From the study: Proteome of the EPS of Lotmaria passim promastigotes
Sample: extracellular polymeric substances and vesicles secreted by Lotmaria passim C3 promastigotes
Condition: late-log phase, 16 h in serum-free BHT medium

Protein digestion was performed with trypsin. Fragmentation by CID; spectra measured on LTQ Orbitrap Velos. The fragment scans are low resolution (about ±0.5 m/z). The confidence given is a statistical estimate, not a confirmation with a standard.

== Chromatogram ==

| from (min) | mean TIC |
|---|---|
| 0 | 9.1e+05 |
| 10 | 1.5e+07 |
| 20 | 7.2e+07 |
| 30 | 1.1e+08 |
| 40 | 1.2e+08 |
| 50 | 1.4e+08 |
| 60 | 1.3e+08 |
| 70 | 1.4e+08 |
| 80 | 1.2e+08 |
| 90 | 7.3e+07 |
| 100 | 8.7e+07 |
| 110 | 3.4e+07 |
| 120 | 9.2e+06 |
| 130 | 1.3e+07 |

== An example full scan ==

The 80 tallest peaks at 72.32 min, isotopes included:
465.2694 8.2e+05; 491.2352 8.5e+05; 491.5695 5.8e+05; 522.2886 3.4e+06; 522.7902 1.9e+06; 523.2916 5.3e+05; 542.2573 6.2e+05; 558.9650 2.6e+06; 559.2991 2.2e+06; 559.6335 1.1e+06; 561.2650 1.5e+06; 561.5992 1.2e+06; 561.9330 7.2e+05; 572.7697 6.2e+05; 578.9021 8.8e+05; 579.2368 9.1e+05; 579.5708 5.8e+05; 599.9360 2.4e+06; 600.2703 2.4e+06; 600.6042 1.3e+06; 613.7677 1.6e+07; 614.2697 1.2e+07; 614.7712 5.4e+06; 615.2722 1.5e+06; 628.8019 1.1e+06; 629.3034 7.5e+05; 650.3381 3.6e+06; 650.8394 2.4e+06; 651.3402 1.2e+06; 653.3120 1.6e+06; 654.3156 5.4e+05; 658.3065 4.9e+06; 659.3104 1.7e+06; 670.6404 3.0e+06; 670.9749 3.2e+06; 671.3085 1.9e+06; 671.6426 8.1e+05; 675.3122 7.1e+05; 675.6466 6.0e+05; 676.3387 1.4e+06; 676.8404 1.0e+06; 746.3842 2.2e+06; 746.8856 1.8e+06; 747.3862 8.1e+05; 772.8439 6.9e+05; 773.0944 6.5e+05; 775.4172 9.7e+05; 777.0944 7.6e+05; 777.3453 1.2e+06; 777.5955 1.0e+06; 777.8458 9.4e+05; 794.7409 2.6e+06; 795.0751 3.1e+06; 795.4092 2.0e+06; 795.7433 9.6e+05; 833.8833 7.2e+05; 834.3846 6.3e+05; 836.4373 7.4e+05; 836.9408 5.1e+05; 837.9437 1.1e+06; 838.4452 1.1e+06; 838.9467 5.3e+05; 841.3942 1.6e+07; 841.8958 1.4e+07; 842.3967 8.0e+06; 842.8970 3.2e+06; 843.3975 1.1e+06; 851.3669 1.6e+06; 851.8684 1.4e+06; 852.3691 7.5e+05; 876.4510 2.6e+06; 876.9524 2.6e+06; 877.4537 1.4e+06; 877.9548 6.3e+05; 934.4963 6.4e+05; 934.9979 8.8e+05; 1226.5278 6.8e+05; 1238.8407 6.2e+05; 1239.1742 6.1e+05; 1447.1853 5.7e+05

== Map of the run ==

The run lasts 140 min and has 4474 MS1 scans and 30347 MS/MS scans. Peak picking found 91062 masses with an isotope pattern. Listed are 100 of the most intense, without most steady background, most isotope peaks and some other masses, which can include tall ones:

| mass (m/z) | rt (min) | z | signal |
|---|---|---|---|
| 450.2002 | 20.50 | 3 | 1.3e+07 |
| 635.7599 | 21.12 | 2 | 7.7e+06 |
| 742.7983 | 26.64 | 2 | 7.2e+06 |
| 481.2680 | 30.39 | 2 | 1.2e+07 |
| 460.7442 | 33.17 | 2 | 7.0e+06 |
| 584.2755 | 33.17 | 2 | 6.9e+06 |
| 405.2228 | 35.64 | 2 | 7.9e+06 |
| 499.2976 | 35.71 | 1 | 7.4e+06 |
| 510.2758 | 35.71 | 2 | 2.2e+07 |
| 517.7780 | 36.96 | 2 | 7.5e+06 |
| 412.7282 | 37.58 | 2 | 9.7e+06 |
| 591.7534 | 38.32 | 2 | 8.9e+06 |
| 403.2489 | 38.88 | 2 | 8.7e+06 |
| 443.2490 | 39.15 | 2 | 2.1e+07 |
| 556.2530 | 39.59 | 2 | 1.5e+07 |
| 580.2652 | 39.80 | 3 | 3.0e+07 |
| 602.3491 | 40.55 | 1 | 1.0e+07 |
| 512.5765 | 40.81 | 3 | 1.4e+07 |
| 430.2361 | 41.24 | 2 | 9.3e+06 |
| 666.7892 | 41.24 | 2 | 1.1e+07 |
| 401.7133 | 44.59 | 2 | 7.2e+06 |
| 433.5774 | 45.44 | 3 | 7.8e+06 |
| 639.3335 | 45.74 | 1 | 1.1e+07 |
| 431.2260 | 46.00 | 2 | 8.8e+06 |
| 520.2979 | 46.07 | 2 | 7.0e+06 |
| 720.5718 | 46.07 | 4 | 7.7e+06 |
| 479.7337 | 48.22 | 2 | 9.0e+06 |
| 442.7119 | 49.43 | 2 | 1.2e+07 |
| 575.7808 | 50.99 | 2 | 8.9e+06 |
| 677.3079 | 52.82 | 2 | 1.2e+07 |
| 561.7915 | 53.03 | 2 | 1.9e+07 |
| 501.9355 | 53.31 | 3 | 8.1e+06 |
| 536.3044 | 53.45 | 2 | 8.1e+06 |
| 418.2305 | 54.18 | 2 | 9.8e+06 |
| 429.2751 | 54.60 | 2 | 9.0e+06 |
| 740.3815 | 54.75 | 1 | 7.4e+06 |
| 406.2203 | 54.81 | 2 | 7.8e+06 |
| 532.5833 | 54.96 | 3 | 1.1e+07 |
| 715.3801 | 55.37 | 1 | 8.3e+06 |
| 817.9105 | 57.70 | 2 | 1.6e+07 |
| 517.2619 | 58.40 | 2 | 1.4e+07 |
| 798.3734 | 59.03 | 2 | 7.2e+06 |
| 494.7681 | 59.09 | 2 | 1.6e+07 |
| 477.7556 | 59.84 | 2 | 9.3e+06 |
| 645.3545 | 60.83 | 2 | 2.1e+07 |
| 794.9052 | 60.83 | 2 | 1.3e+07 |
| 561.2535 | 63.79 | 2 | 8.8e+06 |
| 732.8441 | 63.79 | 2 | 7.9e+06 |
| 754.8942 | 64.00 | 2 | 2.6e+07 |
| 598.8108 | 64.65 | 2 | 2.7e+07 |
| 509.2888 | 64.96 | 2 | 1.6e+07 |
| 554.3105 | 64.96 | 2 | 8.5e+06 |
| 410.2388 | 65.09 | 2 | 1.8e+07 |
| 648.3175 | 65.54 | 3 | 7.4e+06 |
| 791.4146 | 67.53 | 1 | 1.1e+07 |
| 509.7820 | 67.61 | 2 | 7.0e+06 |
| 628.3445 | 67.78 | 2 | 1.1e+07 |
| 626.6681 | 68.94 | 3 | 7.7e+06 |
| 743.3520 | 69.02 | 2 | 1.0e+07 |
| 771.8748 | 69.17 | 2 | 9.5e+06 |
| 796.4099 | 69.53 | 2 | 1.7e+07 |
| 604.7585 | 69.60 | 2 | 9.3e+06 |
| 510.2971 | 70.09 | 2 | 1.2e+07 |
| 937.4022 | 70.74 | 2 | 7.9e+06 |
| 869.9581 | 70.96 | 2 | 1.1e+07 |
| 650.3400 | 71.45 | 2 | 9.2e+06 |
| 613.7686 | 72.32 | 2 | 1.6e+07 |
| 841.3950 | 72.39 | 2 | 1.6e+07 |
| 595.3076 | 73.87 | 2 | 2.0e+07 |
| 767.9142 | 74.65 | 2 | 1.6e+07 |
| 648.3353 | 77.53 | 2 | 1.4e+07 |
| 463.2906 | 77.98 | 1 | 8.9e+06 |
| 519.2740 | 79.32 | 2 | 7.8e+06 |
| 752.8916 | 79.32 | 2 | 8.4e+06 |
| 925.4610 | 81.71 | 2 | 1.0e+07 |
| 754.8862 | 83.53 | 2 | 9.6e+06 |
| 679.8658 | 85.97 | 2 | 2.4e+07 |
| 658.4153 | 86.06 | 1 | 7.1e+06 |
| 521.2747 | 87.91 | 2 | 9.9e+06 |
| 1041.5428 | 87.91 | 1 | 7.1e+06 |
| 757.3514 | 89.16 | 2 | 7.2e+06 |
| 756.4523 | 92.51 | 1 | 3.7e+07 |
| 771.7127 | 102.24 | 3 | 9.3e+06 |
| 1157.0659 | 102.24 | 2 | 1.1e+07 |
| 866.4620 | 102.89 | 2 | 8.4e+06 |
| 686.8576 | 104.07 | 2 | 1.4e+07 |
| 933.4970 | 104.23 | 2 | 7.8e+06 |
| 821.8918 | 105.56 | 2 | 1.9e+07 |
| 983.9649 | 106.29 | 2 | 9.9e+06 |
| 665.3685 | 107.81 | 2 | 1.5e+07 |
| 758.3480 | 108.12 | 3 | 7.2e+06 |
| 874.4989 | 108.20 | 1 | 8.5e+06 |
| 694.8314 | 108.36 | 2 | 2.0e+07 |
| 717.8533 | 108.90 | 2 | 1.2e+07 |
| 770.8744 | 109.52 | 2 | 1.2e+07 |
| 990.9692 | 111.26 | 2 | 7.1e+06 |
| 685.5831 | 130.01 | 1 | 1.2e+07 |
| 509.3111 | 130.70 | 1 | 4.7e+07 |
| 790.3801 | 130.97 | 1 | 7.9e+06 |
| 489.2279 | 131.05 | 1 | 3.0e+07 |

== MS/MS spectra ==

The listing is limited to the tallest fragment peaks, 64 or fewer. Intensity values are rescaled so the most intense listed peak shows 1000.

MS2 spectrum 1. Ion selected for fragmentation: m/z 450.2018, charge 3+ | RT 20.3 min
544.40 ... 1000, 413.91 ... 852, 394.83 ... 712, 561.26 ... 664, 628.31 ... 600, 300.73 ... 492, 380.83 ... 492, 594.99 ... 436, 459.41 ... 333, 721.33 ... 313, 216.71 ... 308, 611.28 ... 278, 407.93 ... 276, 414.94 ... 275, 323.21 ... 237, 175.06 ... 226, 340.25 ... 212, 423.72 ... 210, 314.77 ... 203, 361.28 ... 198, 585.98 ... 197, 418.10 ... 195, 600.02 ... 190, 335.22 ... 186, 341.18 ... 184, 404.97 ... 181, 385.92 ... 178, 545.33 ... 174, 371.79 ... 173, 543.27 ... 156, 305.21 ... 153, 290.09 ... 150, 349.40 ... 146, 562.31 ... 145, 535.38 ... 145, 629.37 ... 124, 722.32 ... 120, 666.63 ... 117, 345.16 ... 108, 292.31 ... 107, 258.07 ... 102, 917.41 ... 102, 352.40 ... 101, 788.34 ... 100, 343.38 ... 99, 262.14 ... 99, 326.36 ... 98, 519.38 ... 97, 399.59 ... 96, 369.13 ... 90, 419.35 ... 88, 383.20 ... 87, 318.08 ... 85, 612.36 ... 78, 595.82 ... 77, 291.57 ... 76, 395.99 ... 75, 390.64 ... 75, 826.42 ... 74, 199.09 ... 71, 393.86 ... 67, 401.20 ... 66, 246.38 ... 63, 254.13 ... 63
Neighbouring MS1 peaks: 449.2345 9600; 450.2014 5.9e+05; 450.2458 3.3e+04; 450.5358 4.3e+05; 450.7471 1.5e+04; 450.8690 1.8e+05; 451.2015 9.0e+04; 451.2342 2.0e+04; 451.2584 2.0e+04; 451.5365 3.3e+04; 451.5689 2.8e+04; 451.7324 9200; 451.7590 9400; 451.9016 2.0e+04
Match: C(+57.02)TRPIC(+57.02)EPC(+57.02)R
How sure: 99%
Next best: none in contention
Ions assigned:
544.40 ... 1000 y8 2+, 413.91 ... 852 ?, 394.83 ... 712 b6 2+, 561.26 ... 664 y4, 628.31 ... 600 b5, 300.73 ... 492 ?, 380.83 ... 492 ?, 594.99 ... 436 y9 2+, 459.41 ... 333 b7 2+, 721.33 ... 313 y5, 216.71 ... 308 y3 2+, 611.28 ... 278 ?, 407.93 ... 276 ?, 414.94 ... 275 ?, 323.21 ... 237 ?, 175.06 ... 226 y1, 340.25 ... 212 ?, 423.72 ... 210 ?, 314.77 ... 203 b5 2+, 361.28 ... 198 y5 2+, 585.98 ... 197 ?, 418.10 ... 195 b3, 600.02 ... 190 ?, 335.22 ... 186 y2, 341.18 ... 184 ?, 404.97 ... 181 ?, 385.92 ... 178 ?, 545.33 ... 174 ?, 371.79 ... 173 ?, 543.27 ... 156 y4-H2O, 305.21 ... 153 ?, 290.09 ... 150 ?, 349.40 ... 146 ?, 562.31 ... 145 y4 isotope, 535.38 ... 145 ?, 629.37 ... 124 b5 isotope, 722.32 ... 120 y5 isotope, 666.63 ... 117 ?, 345.16 ... 108 ?, 292.31 ... 107 ?, 258.07 ... 102 ?, 917.41 ... 102 b7, 352.40 ... 101 ?, 788.34 ... 100 b6, 343.38 ... 99 ?, 262.14 ... 99 b2, 326.36 ... 98 ?, 519.38 ... 97 ?, 399.59 ... 96 ?, 369.13 ... 90 ?, 419.35 ... 88 ?, 383.20 ... 87 ?, 318.08 ... 85 y2-NH3, 612.36 ... 78 ?, 595.82 ... 77 ?, 291.57 ... 76 ?, 395.99 ... 75 ?, 390.64 ... 75 ?, 826.42 ... 74 ?, 199.09 ... 71 ?, 393.86 ... 67 ?, 401.20 ... 66 b3-NH3, 246.38 ... 63 ?, 254.13 ... 63 ?

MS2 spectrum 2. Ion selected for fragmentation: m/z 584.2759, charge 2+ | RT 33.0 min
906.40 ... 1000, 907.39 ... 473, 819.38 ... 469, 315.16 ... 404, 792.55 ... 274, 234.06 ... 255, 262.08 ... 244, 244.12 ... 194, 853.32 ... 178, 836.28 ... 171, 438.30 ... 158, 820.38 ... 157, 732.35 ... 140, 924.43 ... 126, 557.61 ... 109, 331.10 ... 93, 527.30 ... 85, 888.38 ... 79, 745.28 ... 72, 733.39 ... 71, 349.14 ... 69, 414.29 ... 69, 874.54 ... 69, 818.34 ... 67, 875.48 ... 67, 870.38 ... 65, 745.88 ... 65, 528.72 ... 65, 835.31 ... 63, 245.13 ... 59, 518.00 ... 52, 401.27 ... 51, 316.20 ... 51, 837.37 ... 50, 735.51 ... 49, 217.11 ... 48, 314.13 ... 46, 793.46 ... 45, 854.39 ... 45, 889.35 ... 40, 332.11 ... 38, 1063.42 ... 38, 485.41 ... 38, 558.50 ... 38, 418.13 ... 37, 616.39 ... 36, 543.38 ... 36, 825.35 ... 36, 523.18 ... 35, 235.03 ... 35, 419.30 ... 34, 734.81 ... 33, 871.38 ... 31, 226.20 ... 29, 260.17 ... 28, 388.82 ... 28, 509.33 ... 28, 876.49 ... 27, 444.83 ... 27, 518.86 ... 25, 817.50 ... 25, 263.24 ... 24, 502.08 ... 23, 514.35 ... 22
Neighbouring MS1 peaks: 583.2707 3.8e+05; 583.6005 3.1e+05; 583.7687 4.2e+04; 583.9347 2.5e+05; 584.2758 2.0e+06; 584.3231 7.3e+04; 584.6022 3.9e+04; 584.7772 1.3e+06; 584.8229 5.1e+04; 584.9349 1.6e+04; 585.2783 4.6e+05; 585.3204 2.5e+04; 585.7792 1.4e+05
Match: NFSSC(+57.02)SAVAPK
How sure: 99%
Next best: none in contention
Ions assigned:
906.40 ... 1000 y9, 907.39 ... 473 y9 isotope, 819.38 ... 469 y8, 315.16 ... 404 y3, 792.55 ... 274 ?, 234.06 ... 255 a2, 262.08 ... 244 b2, 244.12 ... 194 y2 or b2-H2O, 853.32 ... 178 b8, 836.28 ... 171 b8-NH3, 438.30 ... 158 ?, 820.38 ... 157 y8 isotope, 732.35 ... 140 y7, 924.43 ... 126 b9, 557.61 ... 109 ?, 331.10 ... 93 b3-H2O, 527.30 ... 85 y10 2+, 888.38 ... 79 y9-H2O, 745.28 ... 72 ?, 733.39 ... 71 y7 isotope, 349.14 ... 69 b3, 414.29 ... 69 y4, 874.54 ... 69 ?, 818.34 ... 67 ?, 875.48 ... 67 ?, 870.38 ... 65 ?, 745.88 ... 65 ?, 528.72 ... 65 ?, 835.31 ... 63 b8-H2O, 245.13 ... 59 ?, 518.00 ... 52 ?, 401.27 ... 51 ?, 316.20 ... 51 ?, 837.37 ... 50 b8-NH3 isotope, 735.51 ... 49 ?, 217.11 ... 48 ?, 314.13 ... 46 ?, 793.46 ... 45 ?, 854.39 ... 45 b8 isotope, 889.35 ... 40 ?, 332.11 ... 38 ?, 1063.42 ... 38 ?, 485.41 ... 38 y5, 558.50 ... 38 ?, 418.13 ... 37 b4-H2O, 616.39 ... 36 ?, 543.38 ... 36 ?, 825.35 ... 36 a8, 523.18 ... 35 ?, 235.03 ... 35 ?, 419.30 ... 34 ?, 734.81 ... 33 ?, 871.38 ... 31 ?, 226.20 ... 29 y2-H2O, 260.17 ... 28 ?, 388.82 ... 28 ?, 509.33 ... 28 ?, 876.49 ... 27 ?, 444.83 ... 27 ?, 518.86 ... 25 ?, 817.50 ... 25 ?, 263.24 ... 24 ?, 502.08 ... 23 ?, 514.35 ... 22 ?

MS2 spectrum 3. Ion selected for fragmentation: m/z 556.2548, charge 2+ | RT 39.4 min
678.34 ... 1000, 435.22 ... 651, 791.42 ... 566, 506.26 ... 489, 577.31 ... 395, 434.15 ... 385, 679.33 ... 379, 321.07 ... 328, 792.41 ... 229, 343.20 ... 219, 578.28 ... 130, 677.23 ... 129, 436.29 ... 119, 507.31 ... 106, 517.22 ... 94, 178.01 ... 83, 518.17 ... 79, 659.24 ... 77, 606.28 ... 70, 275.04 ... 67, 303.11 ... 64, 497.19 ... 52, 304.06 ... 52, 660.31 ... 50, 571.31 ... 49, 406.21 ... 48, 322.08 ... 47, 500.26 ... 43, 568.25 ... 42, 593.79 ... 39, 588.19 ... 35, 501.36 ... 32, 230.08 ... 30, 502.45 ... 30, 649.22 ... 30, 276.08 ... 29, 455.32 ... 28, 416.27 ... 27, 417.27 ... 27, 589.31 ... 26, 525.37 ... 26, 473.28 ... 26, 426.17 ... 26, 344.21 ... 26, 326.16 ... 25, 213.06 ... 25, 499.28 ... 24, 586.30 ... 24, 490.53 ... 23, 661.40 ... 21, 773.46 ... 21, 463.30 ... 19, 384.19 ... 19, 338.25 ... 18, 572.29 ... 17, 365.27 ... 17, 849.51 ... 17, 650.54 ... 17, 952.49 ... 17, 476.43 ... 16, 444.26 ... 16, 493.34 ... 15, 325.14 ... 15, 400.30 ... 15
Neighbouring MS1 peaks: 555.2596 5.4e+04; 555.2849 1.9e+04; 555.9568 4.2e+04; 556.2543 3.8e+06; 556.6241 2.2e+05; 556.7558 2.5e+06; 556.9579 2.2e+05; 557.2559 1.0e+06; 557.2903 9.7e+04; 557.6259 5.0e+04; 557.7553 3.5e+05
Match: C(+57.02)C(+57.02)ITAAPYR
How sure: 99%
Next best: none in contention
Ions assigned:
678.34 ... 1000 y6, 435.22 ... 651 y3, 791.42 ... 566 y7, 506.26 ... 489 y4, 577.31 ... 395 y5, 434.15 ... 385 b3, 679.33 ... 379 y6 isotope, 321.07 ... 328 b2, 792.41 ... 229 y7 isotope, 343.20 ... 219 ?, 578.28 ... 130 y5 isotope, 677.23 ... 129 b6, 436.29 ... 119 y3 isotope, 507.31 ... 106 y4 isotope, 517.22 ... 94 b4-H2O, 178.01 ... 83 ?, 518.17 ... 79 ?, 659.24 ... 77 b6-H2O, 606.28 ... 70 b5, 275.04 ... 67 ?, 303.11 ... 64 b2-H2O, 497.19 ... 52 ?, 304.06 ... 52 ?, 660.31 ... 50 ?, 571.31 ... 49 ?, 406.21 ... 48 a3, 322.08 ... 47 ?, 500.26 ... 43 ?, 568.25 ... 42 ?, 593.79 ... 39 ?, 588.19 ... 35 b5-H2O, 501.36 ... 32 ?, 230.08 ... 30 ?, 502.45 ... 30 ?, 649.22 ... 30 a6, 276.08 ... 29 ?, 455.32 ... 28 ?, 416.27 ... 27 b3-H2O, 417.27 ... 27 ?, 589.31 ... 26 ?, 525.37 ... 26 ?, 473.28 ... 26 ?, 426.17 ... 26 ?, 344.21 ... 26 ?, 326.16 ... 25 ?, 213.06 ... 25 ?, 499.28 ... 24 ?, 586.30 ... 24 ?, 490.53 ... 23 ?, 661.40 ... 21 ?, 773.46 ... 21 y7-H2O, 463.30 ... 19 ?, 384.19 ... 19 ?, 338.25 ... 18 ?, 572.29 ... 17 ?, 365.27 ... 17 ?, 849.51 ... 17 ?, 650.54 ... 17 ?, 952.49 ... 17 ?, 476.43 ... 16 ?, 444.26 ... 16 ?, 493.34 ... 15 ?, 325.14 ... 15 ?, 400.30 ... 15 ?

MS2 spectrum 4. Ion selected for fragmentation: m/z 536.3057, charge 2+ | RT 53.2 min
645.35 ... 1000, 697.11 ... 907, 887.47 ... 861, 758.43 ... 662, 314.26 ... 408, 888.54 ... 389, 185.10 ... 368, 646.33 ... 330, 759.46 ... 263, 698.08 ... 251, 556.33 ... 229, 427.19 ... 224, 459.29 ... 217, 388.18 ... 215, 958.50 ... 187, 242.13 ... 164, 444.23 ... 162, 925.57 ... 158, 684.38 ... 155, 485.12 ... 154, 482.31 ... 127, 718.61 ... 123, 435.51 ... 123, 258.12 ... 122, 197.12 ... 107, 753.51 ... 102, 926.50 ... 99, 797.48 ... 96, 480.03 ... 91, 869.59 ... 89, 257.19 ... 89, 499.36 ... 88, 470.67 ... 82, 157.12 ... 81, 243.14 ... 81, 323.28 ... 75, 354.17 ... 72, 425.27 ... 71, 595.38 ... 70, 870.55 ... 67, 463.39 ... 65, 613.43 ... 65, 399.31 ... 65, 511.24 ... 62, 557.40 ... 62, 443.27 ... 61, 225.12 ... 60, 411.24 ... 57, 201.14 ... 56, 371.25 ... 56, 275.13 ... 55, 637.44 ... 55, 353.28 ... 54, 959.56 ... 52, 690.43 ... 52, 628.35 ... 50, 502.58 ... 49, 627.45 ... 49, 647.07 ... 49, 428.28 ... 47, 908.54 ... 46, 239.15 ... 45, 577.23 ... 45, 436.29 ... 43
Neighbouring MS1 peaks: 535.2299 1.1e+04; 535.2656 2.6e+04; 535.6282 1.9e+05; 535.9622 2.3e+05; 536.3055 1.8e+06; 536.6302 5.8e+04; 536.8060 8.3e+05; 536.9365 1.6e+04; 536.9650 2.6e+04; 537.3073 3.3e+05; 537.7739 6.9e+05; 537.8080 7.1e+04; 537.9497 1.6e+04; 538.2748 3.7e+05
Match: LAELEGALQK
How sure: 99%
Next best: none in contention
Ions assigned:
645.35 ... 1000 y6, 697.11 ... 907 ?, 887.47 ... 861 y8, 758.43 ... 662 y7, 314.26 ... 408 b3, 888.54 ... 389 y8 isotope, 185.10 ... 368 b2, 646.33 ... 330 y6 isotope, 759.46 ... 263 y7 isotope, 698.08 ... 251 ?, 556.33 ... 229 b5, 427.19 ... 224 b4, 459.29 ... 217 y4, 388.18 ... 215 y3, 958.50 ... 187 y9, 242.13 ... 164 ?, 444.23 ... 162 y8 2+, 925.57 ... 158 b9, 684.38 ... 155 b7, 485.12 ... 154 ?, 482.31 ... 127 ?, 718.61 ... 123 ?, 435.51 ... 123 ?, 258.12 ... 122 y2-NH3, 197.12 ... 107 ?, 753.51 ... 102 ?, 926.50 ... 99 b9 isotope, 797.48 ... 96 b8, 480.03 ... 91 y9 2+, 869.59 ... 89 ?, 257.19 ... 89 y2-H2O, 499.36 ... 88 y5-NH3, 470.67 ... 82 ?, 157.12 ... 81 a2, 243.14 ... 81 ?, 323.28 ... 75 y6 2+, 354.17 ... 72 ?, 425.27 ... 71 ?, 595.38 ... 70 b6-H2O, 870.55 ... 67 ?, 463.39 ... 65 ?, 613.43 ... 65 b6, 399.31 ... 65 a4, 511.24 ... 62 ?, 557.40 ... 62 b5 isotope, 443.27 ... 61 ?, 225.12 ... 60 ?, 411.24 ... 57 ?, 201.14 ... 56 ?, 371.25 ... 56 y3-NH3, 275.13 ... 55 y2, 637.44 ... 55 ?, 353.28 ... 54 ?, 959.56 ... 52 y9 isotope, 690.43 ... 52 ?, 628.35 ... 50 y6-NH3, 502.58 ... 49 ?, 627.45 ... 49 y6-H2O, 647.07 ... 49 ?, 428.28 ... 47 b4 isotope, 908.54 ... 46 b9-NH3, 239.15 ... 45 ?, 577.23 ... 45 ?, 436.29 ... 43 ?

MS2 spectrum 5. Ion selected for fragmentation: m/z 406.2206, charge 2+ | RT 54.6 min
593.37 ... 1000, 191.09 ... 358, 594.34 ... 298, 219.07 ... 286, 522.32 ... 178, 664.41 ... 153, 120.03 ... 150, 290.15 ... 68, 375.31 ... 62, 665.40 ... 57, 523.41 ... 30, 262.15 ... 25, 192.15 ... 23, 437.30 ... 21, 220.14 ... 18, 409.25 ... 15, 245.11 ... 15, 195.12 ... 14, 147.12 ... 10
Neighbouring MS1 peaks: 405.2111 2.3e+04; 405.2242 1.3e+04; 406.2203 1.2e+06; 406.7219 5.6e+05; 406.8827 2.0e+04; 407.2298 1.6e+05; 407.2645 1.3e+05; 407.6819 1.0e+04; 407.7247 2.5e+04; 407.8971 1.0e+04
Match: FAAFIDK
How sure: 99%
Next best: none in contention
Ions assigned:
593.37 ... 1000 y5, 191.09 ... 358 a2, 594.34 ... 298 y5 isotope, 219.07 ... 286 b2, 522.32 ... 178 y4, 664.41 ... 153 y6, 120.03 ... 150 ?, 290.15 ... 68 b3, 375.31 ... 62 y3, 665.40 ... 57 b6, 523.41 ... 30 y4 isotope, 262.15 ... 25 ?, 192.15 ... 23 ?, 437.30 ... 21 b4, 220.14 ... 18 ?, 409.25 ... 15 ?, 245.11 ... 15 y2-NH3, 195.12 ... 14 ?, 147.12 ... 10 y1

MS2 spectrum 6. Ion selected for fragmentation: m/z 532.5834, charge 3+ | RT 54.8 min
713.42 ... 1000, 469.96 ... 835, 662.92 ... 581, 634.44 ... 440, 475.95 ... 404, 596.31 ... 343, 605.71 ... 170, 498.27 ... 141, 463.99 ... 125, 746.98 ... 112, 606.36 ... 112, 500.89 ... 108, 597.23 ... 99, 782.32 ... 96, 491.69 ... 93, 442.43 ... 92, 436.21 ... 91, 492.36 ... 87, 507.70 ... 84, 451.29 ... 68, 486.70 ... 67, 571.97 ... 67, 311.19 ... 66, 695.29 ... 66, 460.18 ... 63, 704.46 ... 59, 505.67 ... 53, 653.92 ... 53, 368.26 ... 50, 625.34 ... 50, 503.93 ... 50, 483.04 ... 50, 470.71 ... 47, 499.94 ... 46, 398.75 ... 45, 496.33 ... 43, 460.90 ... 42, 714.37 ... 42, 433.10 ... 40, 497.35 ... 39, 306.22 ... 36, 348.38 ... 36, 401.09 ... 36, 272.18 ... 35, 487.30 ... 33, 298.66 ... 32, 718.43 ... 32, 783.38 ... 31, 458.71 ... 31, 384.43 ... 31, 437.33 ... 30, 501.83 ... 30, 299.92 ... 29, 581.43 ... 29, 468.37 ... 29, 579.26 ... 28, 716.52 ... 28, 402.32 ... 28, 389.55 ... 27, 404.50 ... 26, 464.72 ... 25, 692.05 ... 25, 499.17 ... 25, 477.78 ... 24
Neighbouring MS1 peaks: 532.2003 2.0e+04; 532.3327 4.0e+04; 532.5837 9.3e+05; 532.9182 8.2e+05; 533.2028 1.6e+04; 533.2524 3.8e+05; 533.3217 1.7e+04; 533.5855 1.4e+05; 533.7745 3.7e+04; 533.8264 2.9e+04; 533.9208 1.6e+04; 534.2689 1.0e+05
Match: GLTGGFGSHSVC(+57.02)GGFR
How sure: 99%
Next best: none in contention
Ions assigned:
713.42 ... 1000 y14 2+, 469.96 ... 835 ?, 662.92 ... 581 y13 2+, 634.44 ... 440 y12 2+, 475.95 ... 404 y14 3+, 596.31 ... 343 y5, 605.71 ... 170 y11 2+, 498.27 ... 141 ?, 463.99 ... 125 ?, 746.98 ... 112 ?, 606.36 ... 112 ?, 500.89 ... 108 b11 2+, 597.23 ... 99 y5 isotope, 782.32 ... 96 y7, 491.69 ... 93 b11-H2O 2+, 442.43 ... 92 b10-H2O 2+ or y13 3+, 436.21 ... 91 y4, 492.36 ... 87 ?, 507.70 ... 84 ?, 451.29 ... 68 ?, 486.70 ... 67 ?, 571.97 ... 67 ?, 311.19 ... 66 ?, 695.29 ... 66 y6, 460.18 ... 63 ?, 704.46 ... 59 ?, 505.67 ... 53 ?, 653.92 ... 53 ?, 368.26 ... 50 ?, 625.34 ... 50 ?, 503.93 ... 50 ?, 483.04 ... 50 ?, 470.71 ... 47 ?, 499.94 ... 46 ?, 398.75 ... 45 ?, 496.33 ... 43 ?, 460.90 ... 42 ?, 714.37 ... 42 ?, 433.10 ... 40 ?, 497.35 ... 39 ?, 306.22 ... 36 ?, 348.38 ... 36 ?, 401.09 ... 36 ?, 272.18 ... 35 b3, 487.30 ... 33 ?, 298.66 ... 32 ?, 718.43 ... 32 ?, 783.38 ... 31 y7 isotope, 458.71 ... 31 ?, 384.43 ... 31 ?, 437.33 ... 30 y4 isotope, 501.83 ... 30 ?, 299.92 ... 29 ?, 581.43 ... 29 ?, 468.37 ... 29 ?, 579.26 ... 28 ?, 716.52 ... 28 ?, 402.32 ... 28 ?, 389.55 ... 27 ?, 404.50 ... 26 ?, 464.72 ... 25 ?, 692.05 ... 25 ?, 499.17 ... 25 ?, 477.78 ... 24 ?

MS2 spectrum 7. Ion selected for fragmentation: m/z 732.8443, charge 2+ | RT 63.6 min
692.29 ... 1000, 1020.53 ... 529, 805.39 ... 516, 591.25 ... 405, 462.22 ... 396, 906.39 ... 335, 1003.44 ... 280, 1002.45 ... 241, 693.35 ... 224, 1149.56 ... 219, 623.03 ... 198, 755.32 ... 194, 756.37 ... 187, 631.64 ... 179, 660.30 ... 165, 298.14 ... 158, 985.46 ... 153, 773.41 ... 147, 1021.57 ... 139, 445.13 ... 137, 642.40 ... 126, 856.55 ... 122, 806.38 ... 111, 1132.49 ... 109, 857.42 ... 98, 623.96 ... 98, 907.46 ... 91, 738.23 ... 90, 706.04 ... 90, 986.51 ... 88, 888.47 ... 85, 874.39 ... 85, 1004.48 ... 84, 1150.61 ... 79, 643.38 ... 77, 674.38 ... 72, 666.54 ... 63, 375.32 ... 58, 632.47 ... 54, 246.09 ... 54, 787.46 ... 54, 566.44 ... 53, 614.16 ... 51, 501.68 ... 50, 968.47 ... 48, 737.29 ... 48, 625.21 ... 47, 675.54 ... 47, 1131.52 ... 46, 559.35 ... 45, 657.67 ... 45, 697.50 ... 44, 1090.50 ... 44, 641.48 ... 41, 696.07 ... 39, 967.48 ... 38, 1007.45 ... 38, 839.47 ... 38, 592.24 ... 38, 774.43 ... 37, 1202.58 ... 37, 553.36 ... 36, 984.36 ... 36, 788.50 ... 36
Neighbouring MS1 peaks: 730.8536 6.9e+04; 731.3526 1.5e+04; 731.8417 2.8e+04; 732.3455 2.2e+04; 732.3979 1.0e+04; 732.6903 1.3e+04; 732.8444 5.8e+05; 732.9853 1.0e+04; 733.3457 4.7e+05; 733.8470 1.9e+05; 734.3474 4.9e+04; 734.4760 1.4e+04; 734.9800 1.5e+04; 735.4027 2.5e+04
Match: DSLENTLTESEAR
How sure: 99%
Next best: none in contention
Ions assigned:
692.29 ... 1000 y6, 1020.53 ... 529 y9, 805.39 ... 516 y7, 591.25 ... 405 y5, 462.22 ... 396 y4, 906.39 ... 335 y8, 1003.44 ... 280 b9, 1002.45 ... 241 y9-H2O, 693.35 ... 224 y6 isotope, 1149.56 ... 219 y10, 623.03 ... 198 y11-H2O 2+, 755.32 ... 194 b7-H2O, 756.37 ... 187 ?, 631.64 ... 179 ?, 660.30 ... 165 b6, 298.14 ... 158 b3-H2O, 985.46 ... 153 b9-H2O, 773.41 ... 147 b7, 1021.57 ... 139 y9 isotope, 445.13 ... 137 b4, 642.40 ... 126 ?, 856.55 ... 122 ?, 806.38 ... 111 y7 isotope, 1132.49 ... 109 y10-NH3, 857.42 ... 98 ?, 623.96 ... 98 ?, 907.46 ... 91 y8 isotope, 738.23 ... 90 ?, 706.04 ... 90 ?, 986.51 ... 88 b9-H2O isotope, 888.47 ... 85 y8-H2O, 874.39 ... 85 b8, 1004.48 ... 84 b9 isotope, 1150.61 ... 79 y10 isotope, 643.38 ... 77 ?, 674.38 ... 72 y6-H2O, 666.54 ... 63 ?, 375.32 ... 58 y3, 632.47 ... 54 ?, 246.09 ... 54 y2, 787.46 ... 54 y7-H2O, 566.44 ... 53 ?, 614.16 ... 51 ?, 501.68 ... 50 ?, 968.47 ... 48 ?, 737.29 ... 48 ?, 625.21 ... 47 ?, 675.54 ... 47 ?, 1131.52 ... 46 y10-H2O, 559.35 ... 45 b5, 657.67 ... 45 ?, 697.50 ... 44 ?, 1090.50 ... 44 b10, 641.48 ... 41 ?, 696.07 ... 39 ?, 967.48 ... 38 ?, 1007.45 ... 38 ?, 839.47 ... 38 ?, 592.24 ... 38 y5 isotope, 774.43 ... 37 b7 isotope, 1202.58 ... 37 b11-NH3, 553.36 ... 36 ?, 984.36 ... 36 ?, 788.50 ... 36 y7-H2O isotope

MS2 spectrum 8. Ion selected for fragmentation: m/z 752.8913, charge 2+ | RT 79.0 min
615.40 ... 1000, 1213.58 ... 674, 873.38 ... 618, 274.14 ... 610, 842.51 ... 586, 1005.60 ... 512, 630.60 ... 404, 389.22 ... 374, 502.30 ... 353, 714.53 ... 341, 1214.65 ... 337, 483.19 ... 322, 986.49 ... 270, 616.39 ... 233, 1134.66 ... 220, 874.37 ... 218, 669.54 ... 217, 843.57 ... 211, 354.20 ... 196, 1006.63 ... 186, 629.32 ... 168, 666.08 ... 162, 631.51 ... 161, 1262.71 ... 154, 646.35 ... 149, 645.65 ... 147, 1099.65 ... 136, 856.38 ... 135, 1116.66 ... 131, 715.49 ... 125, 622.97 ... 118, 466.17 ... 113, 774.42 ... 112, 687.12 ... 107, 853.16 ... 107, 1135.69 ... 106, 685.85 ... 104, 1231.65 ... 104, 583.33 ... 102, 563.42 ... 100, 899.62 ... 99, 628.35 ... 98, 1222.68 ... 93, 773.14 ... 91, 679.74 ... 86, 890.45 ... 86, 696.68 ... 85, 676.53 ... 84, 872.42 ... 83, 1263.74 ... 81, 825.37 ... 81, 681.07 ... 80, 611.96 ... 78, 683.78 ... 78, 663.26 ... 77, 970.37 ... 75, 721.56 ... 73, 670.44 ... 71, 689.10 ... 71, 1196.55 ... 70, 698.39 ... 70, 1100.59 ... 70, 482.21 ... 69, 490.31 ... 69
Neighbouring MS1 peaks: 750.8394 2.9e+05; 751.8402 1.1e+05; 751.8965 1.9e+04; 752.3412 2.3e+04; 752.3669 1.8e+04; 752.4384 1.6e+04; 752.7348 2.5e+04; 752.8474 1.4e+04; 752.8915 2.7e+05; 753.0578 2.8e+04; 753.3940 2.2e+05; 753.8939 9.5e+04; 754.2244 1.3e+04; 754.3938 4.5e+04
Match: QNQEYQVLLDVR
How sure: 99%
Next best: none in contention
Ions assigned:
615.40 ... 1000 y5, 1213.58 ... 674 b10-H2O, 873.38 ... 618 b7-NH3, 274.14 ... 610 y2, 842.51 ... 586 y7, 1005.60 ... 512 y8, 630.60 ... 404 ?, 389.22 ... 374 y3, 502.30 ... 353 y4, 714.53 ... 341 y6, 1214.65 ... 337 b10-H2O isotope, 483.19 ... 322 b4-NH3, 986.49 ... 270 b8-NH3, 616.39 ... 233 y5 isotope, 1134.66 ... 220 y9, 874.37 ... 218 b7-NH3 isotope, 669.54 ... 217 ?, 843.57 ... 211 y7 isotope, 354.20 ... 196 b3-NH3, 1006.63 ... 186 y8 isotope, 629.32 ... 168 ?, 666.08 ... 162 ?, 631.51 ... 161 ?, 1262.71 ... 154 y10, 646.35 ... 149 b5-NH3, 645.65 ... 147 ?, 1099.65 ... 136 b9-NH3, 856.38 ... 135 ?, 1116.66 ... 131 b9 or y9-H2O, 715.49 ... 125 y6 isotope, 622.97 ... 118 ?, 466.17 ... 113 ?, 774.42 ... 112 ?, 687.12 ... 107 ?, 853.16 ... 107 ?, 1135.69 ... 106 y9 isotope, 685.85 ... 104 ?, 1231.65 ... 104 b10, 583.33 ... 102 ?, 563.42 ... 100 ?, 899.62 ... 99 ?, 628.35 ... 98 ?, 1222.68 ... 93 ?, 773.14 ... 91 ?, 679.74 ... 86 ?, 890.45 ... 86 b7, 696.68 ... 85 ?, 676.53 ... 84 ?, 872.42 ... 83 b7-H2O, 1263.74 ... 81 y10 isotope, 825.37 ... 81 ?, 681.07 ... 80 ?, 611.96 ... 78 ?, 683.78 ... 78 ?, 663.26 ... 77 b5, 970.37 ... 75 ?, 721.56 ... 73 ?, 670.44 ... 71 ?, 689.10 ... 71 y11 2+, 1196.55 ... 70 ?, 698.39 ... 70 ?, 1100.59 ... 70 b9-NH3 isotope, 482.21 ... 69 b4-H2O, 490.31 ... 69 ?

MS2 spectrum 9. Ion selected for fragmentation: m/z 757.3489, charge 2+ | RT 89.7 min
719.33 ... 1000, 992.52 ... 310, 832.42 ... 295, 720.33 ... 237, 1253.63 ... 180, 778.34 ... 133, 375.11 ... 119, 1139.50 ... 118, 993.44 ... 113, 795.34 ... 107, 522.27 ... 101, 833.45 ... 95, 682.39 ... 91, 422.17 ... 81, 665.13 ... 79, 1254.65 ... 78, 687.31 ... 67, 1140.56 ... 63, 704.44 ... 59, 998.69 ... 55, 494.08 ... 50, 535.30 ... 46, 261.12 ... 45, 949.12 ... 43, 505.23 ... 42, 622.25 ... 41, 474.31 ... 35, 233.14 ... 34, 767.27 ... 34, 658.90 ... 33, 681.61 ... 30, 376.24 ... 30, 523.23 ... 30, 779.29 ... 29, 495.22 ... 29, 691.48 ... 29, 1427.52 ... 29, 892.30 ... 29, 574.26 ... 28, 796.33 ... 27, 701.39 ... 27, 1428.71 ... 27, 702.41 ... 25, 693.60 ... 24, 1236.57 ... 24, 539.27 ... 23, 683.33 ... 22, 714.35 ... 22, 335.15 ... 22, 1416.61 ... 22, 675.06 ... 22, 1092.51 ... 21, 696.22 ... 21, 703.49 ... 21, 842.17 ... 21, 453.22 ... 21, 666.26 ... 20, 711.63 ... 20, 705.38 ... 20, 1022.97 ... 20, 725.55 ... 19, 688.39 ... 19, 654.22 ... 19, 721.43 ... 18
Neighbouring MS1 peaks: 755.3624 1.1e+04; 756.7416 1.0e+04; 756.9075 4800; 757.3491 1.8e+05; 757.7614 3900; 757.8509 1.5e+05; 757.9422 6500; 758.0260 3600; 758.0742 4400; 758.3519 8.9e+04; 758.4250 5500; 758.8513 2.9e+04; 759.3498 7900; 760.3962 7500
Match: PYNFC(+57.02)LPSLSC(+57.02)R
How sure: 99%
Next best: none in contention
Ions assigned:
719.33 ... 1000 y6, 992.52 ... 310 y8, 832.42 ... 295 y7, 720.33 ... 237 y6 isotope, 1253.63 ... 180 y10, 778.34 ... 133 b6-NH3, 375.11 ... 119 b3, 1139.50 ... 118 y9, 993.44 ... 113 y8 isotope, 795.34 ... 107 b6, 522.27 ... 101 b4, 833.45 ... 95 y7 isotope, 682.39 ... 91 b5, 422.17 ... 81 y3, 665.13 ... 79 b5-NH3, 1254.65 ... 78 y10 isotope, 687.31 ... 67 ?, 1140.56 ... 63 y9 isotope, 704.44 ... 59 ?, 998.69 ... 55 ?, 494.08 ... 50 ?, 535.30 ... 46 y4, 261.12 ... 45 b2, 949.12 ... 43 ?, 505.23 ... 42 b4-NH3, 622.25 ... 41 y5, 474.31 ... 35 ?, 233.14 ... 34 a2, 767.27 ... 34 ?, 658.90 ... 33 ?, 681.61 ... 30 ?, 376.24 ... 30 b3 isotope, 523.23 ... 30 b4 isotope, 779.29 ... 29 b6-NH3 isotope, 495.22 ... 29 ?, 691.48 ... 29 ?, 1427.52 ... 29 ?, 892.30 ... 29 b7, 574.26 ... 28 ?, 796.33 ... 27 b6 isotope, 701.39 ... 27 y6-H2O, 1428.71 ... 27 ?, 702.41 ... 25 ?, 693.60 ... 24 ?, 1236.57 ... 24 y10-NH3, 539.27 ... 23 ?, 683.33 ... 22 b5 isotope, 714.35 ... 22 ?, 335.15 ... 22 y2, 1416.61 ... 22 y11, 675.06 ... 22 ?, 1092.51 ... 21 b9, 696.22 ... 21 ?, 703.49 ... 21 ?, 842.17 ... 21 ?, 453.22 ... 21 ?, 666.26 ... 20 b5-NH3 isotope, 711.63 ... 20 ?, 705.38 ... 20 ?, 1022.97 ... 20 ?, 725.55 ... 19 ?, 688.39 ... 19 ?, 654.22 ... 19 a5, 721.43 ... 18 ?

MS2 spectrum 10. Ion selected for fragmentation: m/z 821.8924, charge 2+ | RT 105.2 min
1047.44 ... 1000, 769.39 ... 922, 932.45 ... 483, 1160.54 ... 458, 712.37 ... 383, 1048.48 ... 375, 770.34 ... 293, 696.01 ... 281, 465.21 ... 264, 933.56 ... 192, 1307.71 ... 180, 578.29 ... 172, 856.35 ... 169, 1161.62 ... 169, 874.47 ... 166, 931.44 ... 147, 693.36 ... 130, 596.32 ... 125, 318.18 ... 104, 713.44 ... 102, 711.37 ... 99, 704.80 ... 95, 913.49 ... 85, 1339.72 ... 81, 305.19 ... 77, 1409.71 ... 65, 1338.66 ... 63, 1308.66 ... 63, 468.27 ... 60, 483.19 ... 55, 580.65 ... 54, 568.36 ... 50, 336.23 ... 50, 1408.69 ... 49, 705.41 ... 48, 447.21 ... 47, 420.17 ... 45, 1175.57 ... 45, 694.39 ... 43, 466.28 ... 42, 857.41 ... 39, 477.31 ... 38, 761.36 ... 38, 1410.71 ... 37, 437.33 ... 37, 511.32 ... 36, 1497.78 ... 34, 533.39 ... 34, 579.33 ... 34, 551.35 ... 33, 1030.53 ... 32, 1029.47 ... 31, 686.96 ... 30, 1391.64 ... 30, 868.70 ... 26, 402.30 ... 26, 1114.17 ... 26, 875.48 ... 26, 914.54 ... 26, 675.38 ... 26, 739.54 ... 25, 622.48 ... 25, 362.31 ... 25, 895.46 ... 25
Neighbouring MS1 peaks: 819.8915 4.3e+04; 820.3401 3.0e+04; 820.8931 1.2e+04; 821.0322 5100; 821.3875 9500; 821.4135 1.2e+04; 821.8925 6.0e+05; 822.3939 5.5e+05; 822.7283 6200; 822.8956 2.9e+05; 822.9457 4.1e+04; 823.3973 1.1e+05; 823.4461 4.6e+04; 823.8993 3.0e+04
Match: SFTFIDYGPFYASK
How sure: 99%
Next best: none in contention
Ions assigned:
1047.44 ... 1000 y9, 769.39 ... 922 y7, 932.45 ... 483 y8, 1160.54 ... 458 y10, 712.37 ... 383 y6, 1048.48 ... 375 y9 isotope, 770.34 ... 293 y7 isotope, 696.01 ... 281 y12-H2O 2+, 465.21 ... 264 b4-H2O, 933.56 ... 192 y8 isotope, 1307.71 ... 180 y11, 578.29 ... 172 b5-H2O, 856.35 ... 169 b7-H2O, 1161.62 ... 169 y10 isotope, 874.47 ... 166 b7, 931.44 ... 147 b8, 693.36 ... 130 b6-H2O, 596.32 ... 125 b5, 318.18 ... 104 b3-H2O, 713.44 ... 102 y6 isotope, 711.37 ... 99 b6, 704.80 ... 95 y12 2+, 913.49 ... 85 b8-H2O, 1339.72 ... 81 ?, 305.19 ... 77 y3, 1409.71 ... 65 b12, 1338.66 ... 63 b11, 1308.66 ... 63 y11 isotope, 468.27 ... 60 y4, 483.19 ... 55 b4, 580.65 ... 54 ?, 568.36 ... 50 a5, 336.23 ... 50 b3, 1408.69 ... 49 y12, 705.41 ... 48 ?, 447.21 ... 47 ?, 420.17 ... 45 ?, 1175.57 ... 45 b10, 694.39 ... 43 ?, 466.28 ... 42 b4-H2O isotope, 857.41 ... 39 ?, 477.31 ... 38 ?, 761.36 ... 38 ?, 1410.71 ... 37 b12 isotope, 437.33 ... 37 ?, 511.32 ... 36 ?, 1497.78 ... 34 ?, 533.39 ... 34 ?, 579.33 ... 34 ?, 551.35 ... 33 ?, 1030.53 ... 32 y9-NH3, 1029.47 ... 31 y9-H2O, 686.96 ... 30 ?, 1391.64 ... 30 ?, 868.70 ... 26 ?, 402.30 ... 26 ?, 1114.17 ... 26 ?, 875.48 ... 26 b7 isotope, 914.54 ... 26 ?, 675.38 ... 26 ?, 739.54 ... 25 ?, 622.48 ... 25 ?, 362.31 ... 25 ?, 895.46 ... 25 ?

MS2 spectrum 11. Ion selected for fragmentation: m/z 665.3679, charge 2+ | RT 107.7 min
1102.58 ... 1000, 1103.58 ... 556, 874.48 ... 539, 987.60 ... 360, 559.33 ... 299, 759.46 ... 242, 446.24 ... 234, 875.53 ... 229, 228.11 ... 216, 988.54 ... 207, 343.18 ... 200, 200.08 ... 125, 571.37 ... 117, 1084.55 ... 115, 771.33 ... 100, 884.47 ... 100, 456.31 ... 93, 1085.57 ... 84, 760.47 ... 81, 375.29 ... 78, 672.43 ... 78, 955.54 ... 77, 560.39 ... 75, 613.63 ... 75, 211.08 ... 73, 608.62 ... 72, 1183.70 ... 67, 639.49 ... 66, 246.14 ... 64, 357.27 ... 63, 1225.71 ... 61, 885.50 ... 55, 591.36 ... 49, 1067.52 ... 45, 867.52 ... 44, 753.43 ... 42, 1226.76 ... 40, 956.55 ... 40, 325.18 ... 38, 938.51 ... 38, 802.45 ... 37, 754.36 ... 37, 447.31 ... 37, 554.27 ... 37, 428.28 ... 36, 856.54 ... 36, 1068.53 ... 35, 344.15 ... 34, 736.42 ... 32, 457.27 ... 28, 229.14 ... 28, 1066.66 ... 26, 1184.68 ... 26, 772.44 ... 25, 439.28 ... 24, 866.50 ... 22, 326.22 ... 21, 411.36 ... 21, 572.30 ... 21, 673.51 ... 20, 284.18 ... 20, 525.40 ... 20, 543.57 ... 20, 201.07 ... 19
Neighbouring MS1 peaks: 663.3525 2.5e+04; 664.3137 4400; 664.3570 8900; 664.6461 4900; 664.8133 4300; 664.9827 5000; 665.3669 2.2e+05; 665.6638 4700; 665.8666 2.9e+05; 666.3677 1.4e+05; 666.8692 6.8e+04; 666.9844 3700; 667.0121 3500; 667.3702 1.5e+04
Match: NLDLDSIIAEVK
How sure: 99%
Next best: none in contention
Ions assigned:
1102.58 ... 1000 y10, 1103.58 ... 556 y10 isotope, 874.48 ... 539 y8, 987.60 ... 360 y9, 559.33 ... 299 y5, 759.46 ... 242 y7, 446.24 ... 234 y4, 875.53 ... 229 y8 isotope, 228.11 ... 216 b2, 988.54 ... 207 y9 isotope, 343.18 ... 200 b3, 200.08 ... 125 a2, 571.37 ... 117 b5, 1084.55 ... 115 b10, 771.33 ... 100 b7, 884.47 ... 100 b8, 456.31 ... 93 b4, 1085.57 ... 84 ?, 760.47 ... 81 y7 isotope, 375.29 ... 78 y3, 672.43 ... 78 y6, 955.54 ... 77 b9, 560.39 ... 75 y5 isotope, 613.63 ... 75 ?, 211.08 ... 73 b2-NH3, 608.62 ... 72 ?, 1183.70 ... 67 b11, 639.49 ... 66 ?, 246.14 ... 64 y2, 357.27 ... 63 y3-H2O, 1225.71 ... 61 ?, 885.50 ... 55 b8 isotope, 591.36 ... 49 ?, 1067.52 ... 45 b10-NH3, 867.52 ... 44 b8-NH3, 753.43 ... 42 b7-H2O, 1226.76 ... 40 ?, 956.55 ... 40 b9 isotope, 325.18 ... 38 b3-H2O, 938.51 ... 38 b9-NH3, 802.45 ... 37 ?, 754.36 ... 37 ?, 447.31 ... 37 y4 isotope, 554.27 ... 37 b5-NH3, 428.28 ... 36 ?, 856.54 ... 36 ?, 1068.53 ... 35 b10-NH3 isotope, 344.15 ... 34 ?, 736.42 ... 32 ?, 457.27 ... 28 b4 isotope, 229.14 ... 28 ?, 1066.66 ... 26 b10-H2O, 1184.68 ... 26 b11 isotope, 772.44 ... 25 b7 isotope, 439.28 ... 24 b4-NH3, 866.50 ... 22 b8-H2O, 326.22 ... 21 ?, 411.36 ... 21 ?, 572.30 ... 21 b5 isotope, 673.51 ... 20 y6 isotope, 284.18 ... 20 ?, 525.40 ... 20 ?, 543.57 ... 20 ?, 201.07 ... 19 ?

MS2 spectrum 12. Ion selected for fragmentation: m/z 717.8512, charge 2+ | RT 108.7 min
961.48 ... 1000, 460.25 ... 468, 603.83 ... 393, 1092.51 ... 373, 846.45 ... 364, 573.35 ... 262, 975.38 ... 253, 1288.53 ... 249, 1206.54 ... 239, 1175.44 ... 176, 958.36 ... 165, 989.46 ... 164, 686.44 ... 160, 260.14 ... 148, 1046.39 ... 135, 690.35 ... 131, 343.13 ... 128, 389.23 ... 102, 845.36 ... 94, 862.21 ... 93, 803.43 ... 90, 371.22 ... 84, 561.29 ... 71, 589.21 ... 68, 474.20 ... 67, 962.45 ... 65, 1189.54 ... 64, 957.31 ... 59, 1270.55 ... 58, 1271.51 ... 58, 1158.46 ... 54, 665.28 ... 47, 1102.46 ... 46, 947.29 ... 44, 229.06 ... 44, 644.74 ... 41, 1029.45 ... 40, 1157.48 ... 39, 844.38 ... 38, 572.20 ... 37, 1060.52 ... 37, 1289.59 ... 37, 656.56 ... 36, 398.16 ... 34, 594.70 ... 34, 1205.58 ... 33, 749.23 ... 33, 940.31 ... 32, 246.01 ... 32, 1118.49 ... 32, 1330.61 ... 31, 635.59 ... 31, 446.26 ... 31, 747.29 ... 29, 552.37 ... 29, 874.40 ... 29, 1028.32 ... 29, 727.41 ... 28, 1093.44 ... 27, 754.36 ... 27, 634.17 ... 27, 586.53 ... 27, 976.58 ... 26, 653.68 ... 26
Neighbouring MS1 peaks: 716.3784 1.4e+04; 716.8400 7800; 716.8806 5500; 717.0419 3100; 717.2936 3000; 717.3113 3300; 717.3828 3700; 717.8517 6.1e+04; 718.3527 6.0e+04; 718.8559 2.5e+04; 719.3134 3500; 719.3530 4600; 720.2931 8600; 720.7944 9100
Match: DLNMDC(+57.02)IIAEIK
How sure: 99%
Next best: none in contention
Ions assigned:
961.48 ... 1000 y8, 460.25 ... 468 y4, 603.83 ... 393 y10 2+, 1092.51 ... 373 y9, 846.45 ... 364 y7, 573.35 ... 262 y5, 975.38 ... 253 b8, 1288.53 ... 249 b11, 1206.54 ... 239 y10, 1175.44 ... 176 b10, 958.36 ... 165 b8-NH3, 989.46 ... 164 ?, 686.44 ... 160 y6, 260.14 ... 148 y2, 1046.39 ... 135 b9, 690.35 ... 131 ?, 343.13 ... 128 b3, 389.23 ... 102 y3, 845.36 ... 94 b7-NH3, 862.21 ... 93 b7, 803.43 ... 90 ?, 371.22 ... 84 y3-H2O, 561.29 ... 71 a5, 589.21 ... 68 b5, 474.20 ... 67 b4, 962.45 ... 65 y8 isotope, 1189.54 ... 64 y10-NH3, 957.31 ... 59 b8-H2O, 1270.55 ... 58 b11-H2O, 1271.51 ... 58 ?, 1158.46 ... 54 b10-NH3, 665.28 ... 47 ?, 1102.46 ... 46 ?, 947.29 ... 44 ?, 229.06 ... 44 b2, 644.74 ... 41 ?, 1029.45 ... 40 b9-NH3, 1157.48 ... 39 b10-H2O, 844.38 ... 38 b7-H2O, 572.20 ... 37 b5-NH3, 1060.52 ... 37 ?, 1289.59 ... 37 b11 isotope, 656.56 ... 36 ?, 398.16 ... 34 ?, 594.70 ... 34 ?, 1205.58 ... 33 ?, 749.23 ... 33 b6, 940.31 ... 32 ?, 246.01 ... 32 ?, 1118.49 ... 32 ?, 1330.61 ... 31 ?, 635.59 ... 31 ?, 446.26 ... 31 a4, 747.29 ... 29 ?, 552.37 ... 29 ?, 874.40 ... 29 ?, 1028.32 ... 29 ?, 727.41 ... 28 ?, 1093.44 ... 27 y9 isotope, 754.36 ... 27 ?, 634.17 ... 27 ?, 586.53 ... 27 ?, 976.58 ... 26 ?, 653.68 ... 26 ?

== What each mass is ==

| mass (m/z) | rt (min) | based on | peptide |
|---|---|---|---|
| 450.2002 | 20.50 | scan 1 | C(+57.02)TRPIC(+57.02)EPC(+57.02)R |
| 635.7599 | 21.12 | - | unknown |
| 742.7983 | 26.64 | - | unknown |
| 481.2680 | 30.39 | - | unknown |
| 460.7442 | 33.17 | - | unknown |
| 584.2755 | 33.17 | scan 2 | NFSSC(+57.02)SAVAPK |
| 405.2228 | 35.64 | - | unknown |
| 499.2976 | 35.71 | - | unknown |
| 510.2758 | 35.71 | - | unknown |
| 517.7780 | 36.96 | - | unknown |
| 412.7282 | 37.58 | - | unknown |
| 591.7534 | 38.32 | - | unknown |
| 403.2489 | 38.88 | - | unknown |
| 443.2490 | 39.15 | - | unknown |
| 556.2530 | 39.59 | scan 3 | C(+57.02)C(+57.02)ITAAPYR |
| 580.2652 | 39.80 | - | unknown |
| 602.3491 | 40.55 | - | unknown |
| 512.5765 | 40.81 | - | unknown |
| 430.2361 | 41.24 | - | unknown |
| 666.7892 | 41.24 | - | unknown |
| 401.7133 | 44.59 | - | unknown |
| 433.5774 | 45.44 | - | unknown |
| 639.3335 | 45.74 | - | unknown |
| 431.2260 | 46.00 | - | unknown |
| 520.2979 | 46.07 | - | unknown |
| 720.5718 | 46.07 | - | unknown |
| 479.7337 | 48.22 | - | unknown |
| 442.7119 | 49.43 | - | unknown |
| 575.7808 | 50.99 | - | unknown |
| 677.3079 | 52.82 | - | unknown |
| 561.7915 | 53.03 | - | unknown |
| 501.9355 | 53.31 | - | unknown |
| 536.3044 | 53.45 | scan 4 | LAELEGALQK |
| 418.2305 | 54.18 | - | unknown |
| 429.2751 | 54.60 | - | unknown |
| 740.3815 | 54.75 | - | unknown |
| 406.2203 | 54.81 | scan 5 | FAAFIDK |
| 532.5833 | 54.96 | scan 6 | GLTGGFGSHSVC(+57.02)GGFR |
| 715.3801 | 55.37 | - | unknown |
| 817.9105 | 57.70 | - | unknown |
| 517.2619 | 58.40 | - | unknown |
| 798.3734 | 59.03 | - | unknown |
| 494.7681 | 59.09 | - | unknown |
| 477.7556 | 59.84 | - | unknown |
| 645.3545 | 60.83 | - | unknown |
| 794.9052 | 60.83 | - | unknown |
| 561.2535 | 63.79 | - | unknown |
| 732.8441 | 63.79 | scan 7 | DSLENTLTESEAR |
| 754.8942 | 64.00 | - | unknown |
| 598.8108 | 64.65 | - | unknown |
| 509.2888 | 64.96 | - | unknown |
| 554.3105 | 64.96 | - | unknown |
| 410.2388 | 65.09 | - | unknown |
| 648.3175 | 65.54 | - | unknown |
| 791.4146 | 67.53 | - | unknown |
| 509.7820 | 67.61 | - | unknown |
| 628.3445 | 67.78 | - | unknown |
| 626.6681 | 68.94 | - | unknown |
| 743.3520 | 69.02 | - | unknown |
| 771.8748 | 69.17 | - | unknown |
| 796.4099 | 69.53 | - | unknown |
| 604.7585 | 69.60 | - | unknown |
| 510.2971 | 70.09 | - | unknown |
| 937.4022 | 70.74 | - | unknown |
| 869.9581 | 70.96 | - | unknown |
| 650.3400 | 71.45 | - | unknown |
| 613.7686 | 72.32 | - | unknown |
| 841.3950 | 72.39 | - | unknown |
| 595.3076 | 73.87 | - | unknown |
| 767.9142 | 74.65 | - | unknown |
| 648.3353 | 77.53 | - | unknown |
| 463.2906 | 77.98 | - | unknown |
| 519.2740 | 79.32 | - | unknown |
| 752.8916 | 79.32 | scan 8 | QNQEYQVLLDVR |
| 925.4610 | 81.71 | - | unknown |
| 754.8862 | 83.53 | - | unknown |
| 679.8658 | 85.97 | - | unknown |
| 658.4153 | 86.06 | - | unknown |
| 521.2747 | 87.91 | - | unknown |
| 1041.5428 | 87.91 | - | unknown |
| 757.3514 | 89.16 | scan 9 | PYNFC(+57.02)LPSLSC(+57.02)R |
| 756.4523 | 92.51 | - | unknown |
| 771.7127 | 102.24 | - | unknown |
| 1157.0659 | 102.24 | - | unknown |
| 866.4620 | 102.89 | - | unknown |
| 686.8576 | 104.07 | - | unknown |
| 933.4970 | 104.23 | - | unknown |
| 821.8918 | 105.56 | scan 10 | SFTFIDYGPFYASK |
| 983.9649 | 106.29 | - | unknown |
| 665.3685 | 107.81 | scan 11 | NLDLDSIIAEVK |
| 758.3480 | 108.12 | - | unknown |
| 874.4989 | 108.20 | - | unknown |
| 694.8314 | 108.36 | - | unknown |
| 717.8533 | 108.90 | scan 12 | DLNMDC(+57.02)IIAEIK |
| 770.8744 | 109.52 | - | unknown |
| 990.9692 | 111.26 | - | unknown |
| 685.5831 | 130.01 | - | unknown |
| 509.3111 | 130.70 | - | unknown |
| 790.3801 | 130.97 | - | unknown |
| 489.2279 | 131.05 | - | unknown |